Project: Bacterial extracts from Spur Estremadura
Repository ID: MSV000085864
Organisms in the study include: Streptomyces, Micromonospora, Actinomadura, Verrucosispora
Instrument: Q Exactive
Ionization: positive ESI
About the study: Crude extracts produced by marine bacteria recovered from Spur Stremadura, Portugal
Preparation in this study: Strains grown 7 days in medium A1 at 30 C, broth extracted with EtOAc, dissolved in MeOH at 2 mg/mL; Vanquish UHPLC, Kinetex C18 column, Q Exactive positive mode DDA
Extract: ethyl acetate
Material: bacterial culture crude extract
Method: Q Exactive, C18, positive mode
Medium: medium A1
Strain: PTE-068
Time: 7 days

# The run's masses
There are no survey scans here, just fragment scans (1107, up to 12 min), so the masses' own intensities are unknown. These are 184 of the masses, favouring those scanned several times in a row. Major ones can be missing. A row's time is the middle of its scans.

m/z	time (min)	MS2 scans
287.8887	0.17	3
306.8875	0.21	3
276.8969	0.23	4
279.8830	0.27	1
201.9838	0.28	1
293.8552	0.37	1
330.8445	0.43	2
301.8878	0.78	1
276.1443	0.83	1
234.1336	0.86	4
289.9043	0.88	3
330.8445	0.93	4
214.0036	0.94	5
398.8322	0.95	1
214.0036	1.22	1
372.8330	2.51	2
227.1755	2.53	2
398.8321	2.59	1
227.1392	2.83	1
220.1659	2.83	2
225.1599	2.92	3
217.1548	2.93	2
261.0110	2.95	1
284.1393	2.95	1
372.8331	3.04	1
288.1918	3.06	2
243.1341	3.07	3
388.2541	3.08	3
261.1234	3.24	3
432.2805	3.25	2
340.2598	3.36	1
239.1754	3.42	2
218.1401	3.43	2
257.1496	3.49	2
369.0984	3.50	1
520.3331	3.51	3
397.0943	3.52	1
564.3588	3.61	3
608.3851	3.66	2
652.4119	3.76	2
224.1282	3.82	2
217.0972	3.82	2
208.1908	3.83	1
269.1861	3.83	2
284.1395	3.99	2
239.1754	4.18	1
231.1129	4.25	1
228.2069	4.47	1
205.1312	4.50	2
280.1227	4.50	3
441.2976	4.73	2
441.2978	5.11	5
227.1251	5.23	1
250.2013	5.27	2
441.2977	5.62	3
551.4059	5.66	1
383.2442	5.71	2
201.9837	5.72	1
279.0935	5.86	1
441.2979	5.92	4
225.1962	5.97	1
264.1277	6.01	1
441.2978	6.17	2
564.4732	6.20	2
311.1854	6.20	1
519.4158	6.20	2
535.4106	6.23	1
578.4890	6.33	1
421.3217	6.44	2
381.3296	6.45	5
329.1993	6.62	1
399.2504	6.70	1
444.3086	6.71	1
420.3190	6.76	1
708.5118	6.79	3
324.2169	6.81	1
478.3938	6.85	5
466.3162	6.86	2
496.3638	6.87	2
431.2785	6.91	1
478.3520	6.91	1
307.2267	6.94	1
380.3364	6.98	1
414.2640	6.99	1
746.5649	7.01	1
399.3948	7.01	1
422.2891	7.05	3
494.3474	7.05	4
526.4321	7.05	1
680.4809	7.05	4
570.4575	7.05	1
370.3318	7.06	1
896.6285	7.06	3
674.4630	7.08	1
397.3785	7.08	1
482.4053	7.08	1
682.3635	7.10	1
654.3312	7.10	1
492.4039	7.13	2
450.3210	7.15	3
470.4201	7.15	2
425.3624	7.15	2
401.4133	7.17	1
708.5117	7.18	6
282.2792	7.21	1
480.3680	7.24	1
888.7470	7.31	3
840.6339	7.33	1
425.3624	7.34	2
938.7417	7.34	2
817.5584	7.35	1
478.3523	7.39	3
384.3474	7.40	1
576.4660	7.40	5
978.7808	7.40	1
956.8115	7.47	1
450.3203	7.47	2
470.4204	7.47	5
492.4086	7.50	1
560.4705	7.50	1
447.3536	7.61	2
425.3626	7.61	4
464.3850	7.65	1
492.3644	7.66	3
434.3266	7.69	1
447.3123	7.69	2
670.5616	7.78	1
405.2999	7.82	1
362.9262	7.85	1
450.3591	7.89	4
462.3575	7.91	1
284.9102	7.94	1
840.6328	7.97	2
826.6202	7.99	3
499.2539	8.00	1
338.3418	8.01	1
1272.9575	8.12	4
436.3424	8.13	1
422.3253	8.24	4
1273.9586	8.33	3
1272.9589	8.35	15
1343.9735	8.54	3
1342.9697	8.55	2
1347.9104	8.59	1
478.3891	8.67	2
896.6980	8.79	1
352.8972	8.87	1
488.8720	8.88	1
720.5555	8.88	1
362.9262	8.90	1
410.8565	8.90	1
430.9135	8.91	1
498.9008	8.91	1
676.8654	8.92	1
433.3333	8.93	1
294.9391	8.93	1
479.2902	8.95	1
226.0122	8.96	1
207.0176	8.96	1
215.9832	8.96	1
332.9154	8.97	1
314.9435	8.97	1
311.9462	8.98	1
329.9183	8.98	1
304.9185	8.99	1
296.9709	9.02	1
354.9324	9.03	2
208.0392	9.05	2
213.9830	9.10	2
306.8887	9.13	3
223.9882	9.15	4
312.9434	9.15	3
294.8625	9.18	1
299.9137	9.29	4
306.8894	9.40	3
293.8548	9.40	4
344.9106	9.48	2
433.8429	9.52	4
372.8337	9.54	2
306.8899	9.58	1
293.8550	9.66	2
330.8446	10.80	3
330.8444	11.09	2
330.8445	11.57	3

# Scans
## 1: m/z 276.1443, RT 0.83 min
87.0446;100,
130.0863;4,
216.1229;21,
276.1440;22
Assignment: [M+H]+ of C12H21NO6, probably 2-[bis(2-acetyloxyethyl)amino]ethyl acetate, CC(=O)OCCN(CCOC(C)=O)CCOC(C)=O. Estimated probability 0.76.
Peak assignments: 276.1440 = C12H22NO6+ (precursor) | 216.1229 = C10H18NO4+ loss of C2H4O2 | 87.0446 = C4H7O2+ loss of C8H15NO4
Candidates for C12H21NO6 [M+H]+, with the chance of each: 2-[bis(2-acetyloxyethyl)amino]ethyl acetate, CC(=O)OCCN(CCOC(C)=O)CCOC(C)=O 0.76 | none of these 0.24

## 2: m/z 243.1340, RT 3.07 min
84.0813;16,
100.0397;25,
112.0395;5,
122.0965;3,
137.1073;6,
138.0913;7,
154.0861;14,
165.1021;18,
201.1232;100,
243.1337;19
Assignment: [M+H]+ of UNII-73HDP58ZFK (C11H18N2O4); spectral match. CC(=O)N(O)CCCCCN1C(=O)CCC1=O Ambiguous: CC(=O)N(O)CCCCCn1c(O)ccc1O fits too.
Peak assignments: 243.1337 = C11H19N2O4+ (precursor) | 201.1232 = C9H17N2O3+ loss of C2H2O | 165.1021 = C9H13N2O+ loss of C2H6O3 | 154.0861 = C8H12NO2+ loss of C3H7NO2 | 138.0913 = C8H12NO+ loss of C3H7NO3 | 137.1073 = C8H13N2+ loss of C3H6O4 | 122.0965 = C8H12N+ loss of C3H7NO4 | 112.0395 = C5H6NO2+ loss of C6H13NO2 | 100.0397 = C4H6NO2+ loss of C7H13NO2 | 84.0813 = C5H10N+ loss of C6H9NO4

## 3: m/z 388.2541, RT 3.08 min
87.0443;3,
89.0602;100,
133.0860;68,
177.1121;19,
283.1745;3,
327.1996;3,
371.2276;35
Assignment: Octaethylene glycol, OCCOCCOCCOCCOCCOCCOCCOCCO; C16H34O9, [M+NH4]+. No standard was run. Estimated probability 0.91. Class: Organooxygen compounds.
Peak assignments: 371.2276 = C16H35O9+ loss of NH3 | 177.1121 = C8H17O4+ | 133.0860 = C6H13O3+ | 89.0602 = C4H9O2+
Candidates for C16H34O9 [M+NH4]+, with the chance of each: Octaethylene glycol, OCCOCCOCCOCCOCCOCCOCCOCCO 0.91 | none of these 0.09

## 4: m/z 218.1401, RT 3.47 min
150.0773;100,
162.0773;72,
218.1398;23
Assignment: [M+H]+ of C11H15N5; best candidate, uncertain: 9-methyl-N-(3-methylbut-2-enyl)purin-6-amine, CC(C)=CCNc1ncnc2c1ncn2C. Estimated probability 0.51.
Peak assignments: 218.1398 = C11H16N5+ (precursor) | 162.0773 = C7H8N5+ loss of C4H8 | 150.0773 = C6H8N5+ loss of C5H8
Candidates for C11H15N5 [M+H]+, with the chance of each: 9-methyl-N-(3-methylbut-2-enyl)purin-6-amine, CC(C)=CCNc1ncnc2c1ncn2C 0.51 | CC(C)=CCNc1ncnc2c1cnn2C 0.07 | 7-methyl-N-(3-methylbut-2-enyl)purin-6-amine, CC(C)=CCNc1ncnc2ncn(C)c12 0.07 | none of these 0.35

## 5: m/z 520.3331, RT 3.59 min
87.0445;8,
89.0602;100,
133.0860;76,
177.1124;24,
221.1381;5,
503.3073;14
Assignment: [M+NH4]+, C22H46O12, OCCOCCOCCOCCOCCOCCOCCOCCOCCOCCOCCO, undecaethylene glycol [level 2].
Peak assignments: 503.3073 = C22H47O12+ loss of NH3 | 221.1381 = C10H21O5+ | 177.1124 = C8H17O4+ | 133.0860 = C6H13O3+ | 89.0602 = C4H9O2+ | 87.0445 = C4H7O2+

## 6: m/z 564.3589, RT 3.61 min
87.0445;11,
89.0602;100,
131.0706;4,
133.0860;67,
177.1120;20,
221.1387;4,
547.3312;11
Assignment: C24H50O13, seen as [M+NH4]+. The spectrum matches dodecaethylene glycol, OCCOCCOCCOCCOCCOCCOCCOCCOCCOCCOCCOCCO (MSI level 2).
Peak assignments: 547.3312 = C24H51O13+ loss of NH3 | 221.1387 = C10H21O5+ | 177.1120 = C8H17O4+ | 133.0860 = C6H13O3+ | 131.0706 = C6H11O3+ | 89.0602 = C4H9O2+ | 87.0445 = C4H7O2+

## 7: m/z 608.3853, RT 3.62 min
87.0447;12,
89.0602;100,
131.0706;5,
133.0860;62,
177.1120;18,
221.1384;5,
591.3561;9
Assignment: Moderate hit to HO-PEG13-OH, C(COCCOCCOCCOCCOCCOCCOCCOCCOCCO)OCCOCCOCCO; C26H54O14 as [M+NH4]+. The formula is firmer than the structure.
Peak assignments: 221.1384 = C10H21O5+ | 177.1120 = C8H17O4+ | 133.0860 = C6H13O3+ | 89.0602 = C4H9O2+ | 87.0447 = C4H7O2+

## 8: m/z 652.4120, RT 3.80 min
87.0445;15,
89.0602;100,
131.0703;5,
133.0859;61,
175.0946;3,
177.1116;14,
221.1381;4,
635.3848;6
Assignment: Formula C28H58O15, ion [M+NH4]+. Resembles HO-PEG14-OH (OCCOCCOCCOCCOCCOCCOCCOCCOCCOCCOCCOCCOCCOCCO) but not peak for peak; possibly an isomer.
Peak assignments: 635.3848 = C28H59O15+ loss of NH3 | 221.1381 = C10H21O5+ | 177.1116 = C8H17O4+ | 133.0859 = C6H13O3+ | 131.0703 = C6H11O3+ | 89.0602 = C4H9O2+ | 87.0445 = C4H7O2+

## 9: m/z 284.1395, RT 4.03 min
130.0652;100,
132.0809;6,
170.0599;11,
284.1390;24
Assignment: cyclo(L-Trp-L-Pro), C16H17N3O2, [M+H]+, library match (level 2). SMILES O=C1NC(Cc2c[nH]c3ccccc23)C(=O)N2CCCC12 Stereochemistry is not determined.
Peak assignments: 284.1390 = C16H18N3O2+ (precursor) | 170.0599 = C11H8NO+ loss of C5H10N2O | 132.0809 = C9H10N+ loss of C7H8N2O2 | 130.0652 = C9H8N+ indolylmethyl (quinolinium)

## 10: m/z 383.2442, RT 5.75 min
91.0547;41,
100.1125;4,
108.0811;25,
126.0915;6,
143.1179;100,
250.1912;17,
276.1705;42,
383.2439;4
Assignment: [M+H]+ of C22H30N4O2, probably 1-benzyl-3-[6-(benzylcarbamoylamino)hexyl]urea, O=C(NCCCCCCNC(=O)NCc1ccccc1)NCc1ccccc1. Estimated probability 0.74.
Peak assignments: 383.2439 = C22H31N4O2+ (precursor) | 276.1705 = C15H22N3O2+ loss of C7H9N | 250.1912 = C14H24N3O+ loss of C8H7NO | 143.1179 = C7H15N2O+ | 126.0915 = C7H12NO+ | 108.0811 = C7H10N+ | 91.0547 = C7H7+ benzyl/tropylium
Candidates for C22H30N4O2 [M+H]+, with the chance of each: 1-benzyl-3-[6-(benzylcarbamoylamino)hexyl]urea, O=C(NCCCCCCNC(=O)NCc1ccccc1)NCc1ccccc1 0.74 | none of these 0.26

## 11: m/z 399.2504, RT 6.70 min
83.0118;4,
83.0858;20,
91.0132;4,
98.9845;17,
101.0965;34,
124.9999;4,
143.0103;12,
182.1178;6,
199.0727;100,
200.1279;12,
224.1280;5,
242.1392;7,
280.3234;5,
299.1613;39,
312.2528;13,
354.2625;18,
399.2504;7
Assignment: Formula C18H39O7P, ion [M+H]+. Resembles Tri(butoxyethyl)phosphate (CCCCOCCOP(=O)(OCCOCCCC)OCCOCCCC) but not peak for peak; possibly an isomer.
Peak assignments: 399.2504 = C18H40O7P+ (precursor) | 299.1613 = C12H28O6P+ loss of C6H12O | 199.0727 = C6H16O5P+ | 143.0103 = C2H8O5P+ | 124.9999 = C2H6O4P+ | 101.0965 = C6H13O+ | 98.9845 = H4O4P+ | 83.0858 = C6H11+

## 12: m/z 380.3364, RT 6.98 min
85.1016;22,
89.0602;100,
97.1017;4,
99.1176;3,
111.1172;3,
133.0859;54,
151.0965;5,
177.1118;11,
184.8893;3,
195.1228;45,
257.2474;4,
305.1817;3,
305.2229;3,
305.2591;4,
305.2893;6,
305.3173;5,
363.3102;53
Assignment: Likely 3,6,9,12-Tetraoxatetracosan-1-ol, CCCCCCCCCCCCOCCOCCOCCOCCO or a close isomer (C20H42O5, [M+NH4]+). Estimated probability 0.72.
Peak assignments: 363.3102 = C20H43O5+ loss of NH3 | 195.1228 = C8H19O5+ loss of C12H27N | 151.0965 = C6H15O4+ | 85.1016 = C6H13+

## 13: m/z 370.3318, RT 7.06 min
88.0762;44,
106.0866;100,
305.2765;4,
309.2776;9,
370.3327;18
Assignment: Probably FA 18:1 amide of diethanolamine, C22H43NO3, as [M+H]+. Estimated probability 0.77.
Peak assignments: 370.3327 = C22H44NO3+ (precursor) | 309.2776 = C20H37O2+ loss of C2H7NO | 106.0866 = C4H12NO2+ | 88.0762 = C4H10NO+

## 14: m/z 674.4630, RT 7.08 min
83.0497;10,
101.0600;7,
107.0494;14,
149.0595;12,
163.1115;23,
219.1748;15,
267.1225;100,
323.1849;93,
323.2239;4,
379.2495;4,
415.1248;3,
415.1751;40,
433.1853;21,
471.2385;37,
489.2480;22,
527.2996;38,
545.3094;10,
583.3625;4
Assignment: [M+NH4]+ of C39H60O8, probably CC(C)(C)c1cc(CCC(=O)OCC(CO)(CO)COC(=O)CCc2cc(C(C)(C)C)c(O)c(C(C)(C)C)c2)cc(C(C)(C)C)c1O. Estimated probability 0.77.
Peak assignments: 545.3094 = C31H45O8+ loss of C8H19N | 489.2480 = C27H37O8+ loss of C12H27N | 433.1853 = C23H29O8+ | 379.2495 = C22H35O5+ | 323.1849 = C18H27O5+ | 267.1225 = C14H19O5+ | 219.1748 = C15H23O+ | 163.1115 = C11H15O+ | 149.0595 = C9H9O2+ | 107.0494 = C7H7O+ hydroxybenzyl | 101.0600 = C5H9O2+ | 83.0497 = C5H7O+
Candidates for C39H60O8 [M+NH4]+, with the chance of each: CC(C)(C)c1cc(CCC(=O)OCC(CO)(CO)COC(=O)CCc2cc(C(C)(C)C)c(O)c(C(C)(C)C)c2)cc(C(C)(C)C)c1O 0.77 | none of these 0.23

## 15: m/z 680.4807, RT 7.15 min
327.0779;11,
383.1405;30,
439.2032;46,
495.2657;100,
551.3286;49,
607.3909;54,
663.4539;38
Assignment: [M+NH4]+ of C42H63O4P, probably Tris(2,4-di-tert-butylphenyl)phosphate, CC(C)(C)c1ccc(OP(=O)(Oc2ccc(C(C)(C)C)cc2C(C)(C)C)Oc2ccc(C(C)(C)C)cc2C(C)(C)C)c(C(C)(C)C)c1. Estimated probability 0.75.
Peak assignments: 663.4539 = C42H64O4P+ loss of NH3 | 607.3909 = C38H56O4P+ loss of C4H11N | 551.3286 = C34H48O4P+ loss of C8H19N | 495.2657 = C30H40O4P+ loss of C12H27N | 439.2032 = C26H32O4P+ | 383.1405 = C22H24O4P+ | 327.0779 = C18H16O4P+
Candidates for C42H63O4P [M+NH4]+, with the chance of each: Tris(2,4-di-tert-butylphenyl)phosphate, CC(C)(C)c1ccc(OP(=O)(Oc2ccc(C(C)(C)C)cc2C(C)(C)C)Oc2ccc(C(C)(C)C)cc2C(C)(C)C)c(C(C)(C)C)c1 0.75 | none of these 0.25

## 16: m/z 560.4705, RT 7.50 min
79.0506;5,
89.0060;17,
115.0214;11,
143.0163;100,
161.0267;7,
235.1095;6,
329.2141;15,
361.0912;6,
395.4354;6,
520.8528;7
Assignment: [M+NH4]+ of C32H62O4S; a weak lead is dodecyl 3-(3-oxo-3-tetradecoxypropyl)sulfanylpropanoate, CCCCCCCCCCCCCCOC(=O)CCSCCC(=O)OCCCCCCCCCCCC or something close to it. Estimated probability 0.66.
Peak assignments: 161.0267 = C6H9O3S+ | 143.0163 = C6H7O2S+ | 115.0214 = C5H7OS+ | 89.0060 = C3H5OS+

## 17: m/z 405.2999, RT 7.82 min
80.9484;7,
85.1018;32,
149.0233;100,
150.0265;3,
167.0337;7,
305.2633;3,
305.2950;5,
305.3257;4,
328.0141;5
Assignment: [M+H]+ of C25H40O4; a weak lead is 2-O-(6-methylheptyl) 1-O-nonyl benzene-1,2-dicarboxylate, CCCCCCCCCOC(=O)c1ccccc1C(=O)OCCCCCC(C)C or something close to it. Estimated probability 0.52.
Peak assignments: 167.0337 = C8H7O4+ | 149.0233 = C8H5O3+ | 85.1018 = C6H13+

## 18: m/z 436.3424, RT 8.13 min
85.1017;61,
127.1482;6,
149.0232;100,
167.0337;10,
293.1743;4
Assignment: Likely Diisononyl phthalate, CC(C)CCCCCCOC(=O)c1ccccc1C(=O)OCCCCCCC(C)C or a close isomer (C26H42O4, [M+NH4]+). Estimated probability 0.75.
Peak assignments: 293.1743 = C17H25O4+ loss of C9H21N | 167.0337 = C8H7O4+ | 149.0232 = C8H5O3+ | 127.1482 = C9H19+ | 85.1017 = C6H13+

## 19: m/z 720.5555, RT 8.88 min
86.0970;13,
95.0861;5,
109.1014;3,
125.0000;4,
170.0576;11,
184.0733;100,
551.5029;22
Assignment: Fragments are those of a phosphatidylcholine. Mass fits PC 31:0, C39H78NO8P, as [M+H]+. Sum composition; the individual chains are not resolved.
Peak assignments: 551.5029 = C35H67O4+ loss of C4H12NO4P | 184.0733 = C5H15NO4P+ | 170.0576 = C4H13NO4P+ | 95.0861 = C7H11+ | 86.0970 = C5H12N+

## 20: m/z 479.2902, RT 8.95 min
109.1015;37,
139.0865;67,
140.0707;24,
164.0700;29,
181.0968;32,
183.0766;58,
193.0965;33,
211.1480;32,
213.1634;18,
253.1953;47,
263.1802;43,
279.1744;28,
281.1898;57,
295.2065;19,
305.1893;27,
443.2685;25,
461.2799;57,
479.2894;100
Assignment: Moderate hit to Ikarugamycin, CCC1C(C)CC2C1C=CC1C3CC=CC(=O)NCCCc4[nH]c(O)c(c4O)C(=O)C=CC3CC12; C29H38N2O4 as [M+H]+. The formula is firmer than the structure.
Peak assignments: 479.2894 = C29H39N2O4+ (precursor) | 461.2799 = C29H37N2O3+ loss of H2O | 305.1893 = C22H25O+ loss of C7H14N2O3 | 295.2065 = C21H27O+ loss of C8H12N2O3 | 281.1898 = C20H25O+ loss of C9H14N2O3 | 279.1744 = C20H23O+ | 263.1802 = C20H23+ | 253.1953 = C19H25+ | 213.1634 = C16H21+ | 211.1480 = C16H19+ | 193.0965 = C10H13N2O2+ | 183.0766 = C8H11N2O3+ | 181.0968 = C9H13N2O2+ | 164.0700 = C9H10NO2+ | 140.0707 = C7H10NO2+ | 139.0865 = C7H11N2O+ | 109.1015 = C8H13+

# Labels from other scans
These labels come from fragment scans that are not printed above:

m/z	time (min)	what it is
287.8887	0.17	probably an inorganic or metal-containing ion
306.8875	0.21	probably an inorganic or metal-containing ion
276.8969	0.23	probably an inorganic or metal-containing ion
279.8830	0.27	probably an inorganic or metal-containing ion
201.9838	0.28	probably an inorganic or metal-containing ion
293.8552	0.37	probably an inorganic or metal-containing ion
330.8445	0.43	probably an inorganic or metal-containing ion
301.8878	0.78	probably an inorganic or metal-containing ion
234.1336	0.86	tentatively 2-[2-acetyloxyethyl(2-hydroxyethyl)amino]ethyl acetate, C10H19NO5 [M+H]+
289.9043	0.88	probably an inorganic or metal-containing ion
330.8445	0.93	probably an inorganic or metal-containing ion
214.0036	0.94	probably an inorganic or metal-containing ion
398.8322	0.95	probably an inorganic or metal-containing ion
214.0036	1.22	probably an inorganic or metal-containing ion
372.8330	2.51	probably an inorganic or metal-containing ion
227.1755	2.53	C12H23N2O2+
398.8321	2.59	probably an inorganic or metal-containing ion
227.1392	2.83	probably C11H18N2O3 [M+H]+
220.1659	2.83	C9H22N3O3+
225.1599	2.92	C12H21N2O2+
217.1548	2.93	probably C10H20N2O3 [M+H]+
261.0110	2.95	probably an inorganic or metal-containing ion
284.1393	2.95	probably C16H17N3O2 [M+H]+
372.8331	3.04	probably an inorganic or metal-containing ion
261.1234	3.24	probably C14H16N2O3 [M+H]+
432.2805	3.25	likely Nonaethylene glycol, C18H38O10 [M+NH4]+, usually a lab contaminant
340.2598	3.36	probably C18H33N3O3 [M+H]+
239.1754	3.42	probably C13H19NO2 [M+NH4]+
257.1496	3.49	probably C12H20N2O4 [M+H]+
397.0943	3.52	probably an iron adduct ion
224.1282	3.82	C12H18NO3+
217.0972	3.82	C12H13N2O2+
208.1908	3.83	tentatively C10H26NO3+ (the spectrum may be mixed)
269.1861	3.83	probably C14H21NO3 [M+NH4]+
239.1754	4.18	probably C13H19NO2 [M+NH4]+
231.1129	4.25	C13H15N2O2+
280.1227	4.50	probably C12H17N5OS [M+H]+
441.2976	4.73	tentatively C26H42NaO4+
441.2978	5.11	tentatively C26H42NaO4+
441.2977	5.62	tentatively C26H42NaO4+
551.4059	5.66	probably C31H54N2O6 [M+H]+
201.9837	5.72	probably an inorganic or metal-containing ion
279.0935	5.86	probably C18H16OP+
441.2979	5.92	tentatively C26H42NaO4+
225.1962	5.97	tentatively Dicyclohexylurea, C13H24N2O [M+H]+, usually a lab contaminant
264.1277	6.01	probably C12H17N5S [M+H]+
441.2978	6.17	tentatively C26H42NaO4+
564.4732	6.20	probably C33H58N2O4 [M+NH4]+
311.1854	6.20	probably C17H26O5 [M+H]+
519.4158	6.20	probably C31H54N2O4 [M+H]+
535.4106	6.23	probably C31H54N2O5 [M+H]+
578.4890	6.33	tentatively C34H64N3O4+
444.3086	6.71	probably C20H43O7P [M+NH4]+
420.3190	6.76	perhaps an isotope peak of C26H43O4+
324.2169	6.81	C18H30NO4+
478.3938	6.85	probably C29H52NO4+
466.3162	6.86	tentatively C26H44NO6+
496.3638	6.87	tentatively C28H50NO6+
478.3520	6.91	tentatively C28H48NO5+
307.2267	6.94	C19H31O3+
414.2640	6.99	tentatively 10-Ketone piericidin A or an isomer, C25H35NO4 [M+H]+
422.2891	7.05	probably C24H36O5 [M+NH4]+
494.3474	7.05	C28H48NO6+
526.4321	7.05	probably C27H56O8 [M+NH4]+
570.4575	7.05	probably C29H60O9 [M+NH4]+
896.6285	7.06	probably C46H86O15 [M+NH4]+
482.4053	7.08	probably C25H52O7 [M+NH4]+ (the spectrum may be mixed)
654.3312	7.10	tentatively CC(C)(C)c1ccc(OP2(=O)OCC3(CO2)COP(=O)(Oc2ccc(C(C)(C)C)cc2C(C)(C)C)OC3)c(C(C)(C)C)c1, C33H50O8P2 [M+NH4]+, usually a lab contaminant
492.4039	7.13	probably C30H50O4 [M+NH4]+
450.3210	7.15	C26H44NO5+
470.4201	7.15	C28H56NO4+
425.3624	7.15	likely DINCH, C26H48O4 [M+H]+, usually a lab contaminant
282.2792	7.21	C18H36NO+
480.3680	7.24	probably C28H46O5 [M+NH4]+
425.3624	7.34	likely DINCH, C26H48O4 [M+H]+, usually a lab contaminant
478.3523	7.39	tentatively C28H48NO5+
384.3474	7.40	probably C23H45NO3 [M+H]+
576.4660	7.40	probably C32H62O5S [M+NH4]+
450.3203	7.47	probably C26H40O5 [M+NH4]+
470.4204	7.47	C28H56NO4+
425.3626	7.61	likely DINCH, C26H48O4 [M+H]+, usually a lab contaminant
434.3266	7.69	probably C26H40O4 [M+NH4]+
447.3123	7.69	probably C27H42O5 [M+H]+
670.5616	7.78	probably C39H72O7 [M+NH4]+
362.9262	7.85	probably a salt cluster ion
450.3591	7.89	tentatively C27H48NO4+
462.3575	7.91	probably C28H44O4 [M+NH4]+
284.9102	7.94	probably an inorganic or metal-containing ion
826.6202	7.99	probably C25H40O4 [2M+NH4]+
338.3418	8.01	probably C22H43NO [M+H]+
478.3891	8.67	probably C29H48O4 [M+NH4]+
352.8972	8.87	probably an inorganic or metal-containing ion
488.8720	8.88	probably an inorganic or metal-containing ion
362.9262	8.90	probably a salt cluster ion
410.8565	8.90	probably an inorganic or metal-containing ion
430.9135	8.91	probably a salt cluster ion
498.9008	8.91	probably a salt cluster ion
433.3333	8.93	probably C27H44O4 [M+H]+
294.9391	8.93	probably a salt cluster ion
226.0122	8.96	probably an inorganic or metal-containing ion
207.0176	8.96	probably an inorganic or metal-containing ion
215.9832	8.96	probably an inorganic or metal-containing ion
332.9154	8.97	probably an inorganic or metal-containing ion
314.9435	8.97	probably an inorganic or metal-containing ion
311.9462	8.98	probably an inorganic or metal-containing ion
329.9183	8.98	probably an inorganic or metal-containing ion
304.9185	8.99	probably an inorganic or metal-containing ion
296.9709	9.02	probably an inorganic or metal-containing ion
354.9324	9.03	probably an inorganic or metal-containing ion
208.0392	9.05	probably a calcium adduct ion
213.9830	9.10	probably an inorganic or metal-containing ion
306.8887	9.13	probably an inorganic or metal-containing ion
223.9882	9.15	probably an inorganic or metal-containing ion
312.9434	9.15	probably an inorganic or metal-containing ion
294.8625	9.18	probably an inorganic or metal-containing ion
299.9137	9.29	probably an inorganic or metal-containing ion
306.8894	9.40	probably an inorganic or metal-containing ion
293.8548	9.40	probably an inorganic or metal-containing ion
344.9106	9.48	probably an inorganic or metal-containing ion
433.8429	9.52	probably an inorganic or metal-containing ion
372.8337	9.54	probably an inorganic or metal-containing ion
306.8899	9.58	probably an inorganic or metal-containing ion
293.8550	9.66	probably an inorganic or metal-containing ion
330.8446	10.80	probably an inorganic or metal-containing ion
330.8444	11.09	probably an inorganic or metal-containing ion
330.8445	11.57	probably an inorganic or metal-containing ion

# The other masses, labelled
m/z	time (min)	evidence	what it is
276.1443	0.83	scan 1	likely 2-[bis(2-acetyloxyethyl)amino]ethyl acetate, C12H21NO6 [M+H]+, usually a lab contaminant
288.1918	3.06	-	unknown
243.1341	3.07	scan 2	putatively UNII-73HDP58ZFK or an isomer, C11H18N2O4 [M+H]+
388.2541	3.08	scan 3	Octaethylene glycol, C16H34O9 [M+NH4]+, usually a lab contaminant
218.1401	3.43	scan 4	tentatively 9-methyl-N-(3-methylbut-2-enyl)purin-6-amine, C11H15N5 [M+H]+
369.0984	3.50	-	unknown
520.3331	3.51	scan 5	putatively undecaethylene glycol, C22H46O12 [M+NH4]+, usually a lab contaminant
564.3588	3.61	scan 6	putatively dodecaethylene glycol, C24H50O13 [M+NH4]+, usually a lab contaminant
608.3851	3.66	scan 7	tentatively HO-PEG13-OH or an isomer, C26H54O14 [M+NH4]+, usually a lab contaminant
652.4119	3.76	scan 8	tentatively HO-PEG14-OH or an isomer, C28H58O15 [M+NH4]+, usually a lab contaminant
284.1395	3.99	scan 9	putatively cyclo(L-Trp-L-Pro), C16H17N3O2 [M+H]+
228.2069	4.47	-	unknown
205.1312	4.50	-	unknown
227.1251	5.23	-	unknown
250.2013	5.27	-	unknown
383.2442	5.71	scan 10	likely 1-benzyl-3-[6-(benzylcarbamoylamino)hexyl]urea, C22H30N4O2 [M+H]+, usually a lab contaminant
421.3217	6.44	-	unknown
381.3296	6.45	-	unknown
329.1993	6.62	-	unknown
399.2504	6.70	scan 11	tentatively Tri(butoxyethyl)phosphate or an isomer, C18H39O7P [M+H]+, usually a lab contaminant
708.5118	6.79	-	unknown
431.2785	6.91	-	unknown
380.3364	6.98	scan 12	likely 3,6,9,12-Tetraoxatetracosan-1-ol or an isomer, C20H42O5 [M+NH4]+, usually a lab contaminant
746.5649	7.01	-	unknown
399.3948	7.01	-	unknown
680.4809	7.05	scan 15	likely Tris(2,4-di-tert-butylphenyl)phosphate, C42H63O4P [M+NH4]+, usually a lab contaminant
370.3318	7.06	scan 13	likely FA 18:1 amide of diethanolamine, C22H43NO3 [M+H]+, usually a lab contaminant
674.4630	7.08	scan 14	likely CC(C)(C)c1cc(CCC(=O)OCC(CO)(CO)COC(=O)CCc2cc(C(C)(C)C)c(O)c(C(C)(C)C)c2)cc(C(C)(C)C)c1O, C39H60O8 [M+NH4]+, usually a lab contaminant
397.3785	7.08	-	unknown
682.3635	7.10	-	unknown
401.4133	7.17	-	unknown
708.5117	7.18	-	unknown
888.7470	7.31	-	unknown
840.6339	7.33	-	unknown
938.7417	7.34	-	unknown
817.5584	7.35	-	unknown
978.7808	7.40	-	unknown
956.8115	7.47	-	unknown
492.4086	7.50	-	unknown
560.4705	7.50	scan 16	tentatively dodecyl 3-(3-oxo-3-tetradecoxypropyl)sulfanylpropanoate or an isomer, C32H62O4S [M+NH4]+, usually a lab contaminant
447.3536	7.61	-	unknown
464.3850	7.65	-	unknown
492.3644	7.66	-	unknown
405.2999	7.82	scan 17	tentatively 2-O-(6-methylheptyl) 1-O-nonyl benzene-1,2-dicarboxylate or an isomer, C25H40O4 [M+H]+, usually a lab contaminant
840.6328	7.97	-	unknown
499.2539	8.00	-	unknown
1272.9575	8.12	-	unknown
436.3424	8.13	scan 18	likely Diisononyl phthalate or an isomer, C26H42O4 [M+NH4]+, usually a lab contaminant
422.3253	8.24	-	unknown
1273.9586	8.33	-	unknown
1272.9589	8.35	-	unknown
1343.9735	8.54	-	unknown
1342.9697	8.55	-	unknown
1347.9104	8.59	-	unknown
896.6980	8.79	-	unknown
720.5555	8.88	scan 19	PC 31:0, C39H78NO8P [M+H]+
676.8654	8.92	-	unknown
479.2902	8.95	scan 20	tentatively Ikarugamycin or an isomer, C29H38N2O4 [M+H]+

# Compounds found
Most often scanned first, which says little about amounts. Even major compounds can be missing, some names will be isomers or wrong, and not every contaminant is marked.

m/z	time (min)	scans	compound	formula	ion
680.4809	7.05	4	likely Tris(2,4-di-tert-butylphenyl)phosphate, usually a lab contaminant	C42H63O4P	[M+NH4]+
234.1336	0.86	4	tentatively 2-[2-acetyloxyethyl(2-hydroxyethyl)amino]ethyl acetate	C10H19NO5	[M+H]+
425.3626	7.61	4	likely DINCH, usually a lab contaminant	C26H48O4	[M+H]+
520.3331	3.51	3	putatively undecaethylene glycol, usually a lab contaminant	C22H46O12	[M+NH4]+
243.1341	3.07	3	putatively UNII-73HDP58ZFK or an isomer	C11H18N2O4	[M+H]+
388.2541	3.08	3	Octaethylene glycol, usually a lab contaminant	C16H34O9	[M+NH4]+
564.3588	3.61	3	putatively dodecaethylene glycol, usually a lab contaminant	C24H50O13	[M+NH4]+
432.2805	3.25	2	likely Nonaethylene glycol, usually a lab contaminant	C18H38O10	[M+NH4]+
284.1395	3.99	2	putatively cyclo(L-Trp-L-Pro)	C16H17N3O2	[M+H]+
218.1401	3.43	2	tentatively 9-methyl-N-(3-methylbut-2-enyl)purin-6-amine	C11H15N5	[M+H]+
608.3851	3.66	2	tentatively HO-PEG13-OH or an isomer, usually a lab contaminant	C26H54O14	[M+NH4]+
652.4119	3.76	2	tentatively HO-PEG14-OH or an isomer, usually a lab contaminant	C28H58O15	[M+NH4]+
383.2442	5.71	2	likely 1-benzyl-3-[6-(benzylcarbamoylamino)hexyl]urea, usually a lab contaminant	C22H30N4O2	[M+H]+
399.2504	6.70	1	tentatively Tri(butoxyethyl)phosphate or an isomer, usually a lab contaminant	C18H39O7P	[M+H]+
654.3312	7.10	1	tentatively CC(C)(C)c1ccc(OP2(=O)OCC3(CO2)COP(=O)(Oc2ccc(C(C)(C)C)cc2C(C)(C)C)OC3)c(C(C)(C)C)c1, usually a lab contaminant	C33H50O8P2	[M+NH4]+
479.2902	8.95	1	tentatively Ikarugamycin or an isomer	C29H38N2O4	[M+H]+
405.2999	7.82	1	tentatively 2-O-(6-methylheptyl) 1-O-nonyl benzene-1,2-dicarboxylate or an isomer, usually a lab contaminant	C25H40O4	[M+H]+
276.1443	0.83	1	likely 2-[bis(2-acetyloxyethyl)amino]ethyl acetate, usually a lab contaminant	C12H21NO6	[M+H]+
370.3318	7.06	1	likely FA 18:1 amide of diethanolamine, usually a lab contaminant	C22H43NO3	[M+H]+
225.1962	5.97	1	tentatively Dicyclohexylurea, usually a lab contaminant	C13H24N2O	[M+H]+
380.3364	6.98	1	likely 3,6,9,12-Tetraoxatetracosan-1-ol or an isomer, usually a lab contaminant	C20H42O5	[M+NH4]+
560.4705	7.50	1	tentatively dodecyl 3-(3-oxo-3-tetradecoxypropyl)sulfanylpropanoate or an isomer, usually a lab contaminant	C32H62O4S	[M+NH4]+
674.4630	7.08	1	likely CC(C)(C)c1cc(CCC(=O)OCC(CO)(CO)COC(=O)CCc2cc(C(C)(C)C)c(O)c(C(C)(C)C)c2)cc(C(C)(C)C)c1O, usually a lab contaminant	C39H60O8	[M+NH4]+
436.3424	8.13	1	likely Diisononyl phthalate or an isomer, usually a lab contaminant	C26H42O4	[M+NH4]+
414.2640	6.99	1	tentatively 10-Ketone piericidin A or an isomer	C25H35NO4	[M+H]+
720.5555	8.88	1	PC 31:0	C39H78NO8P	[M+H]+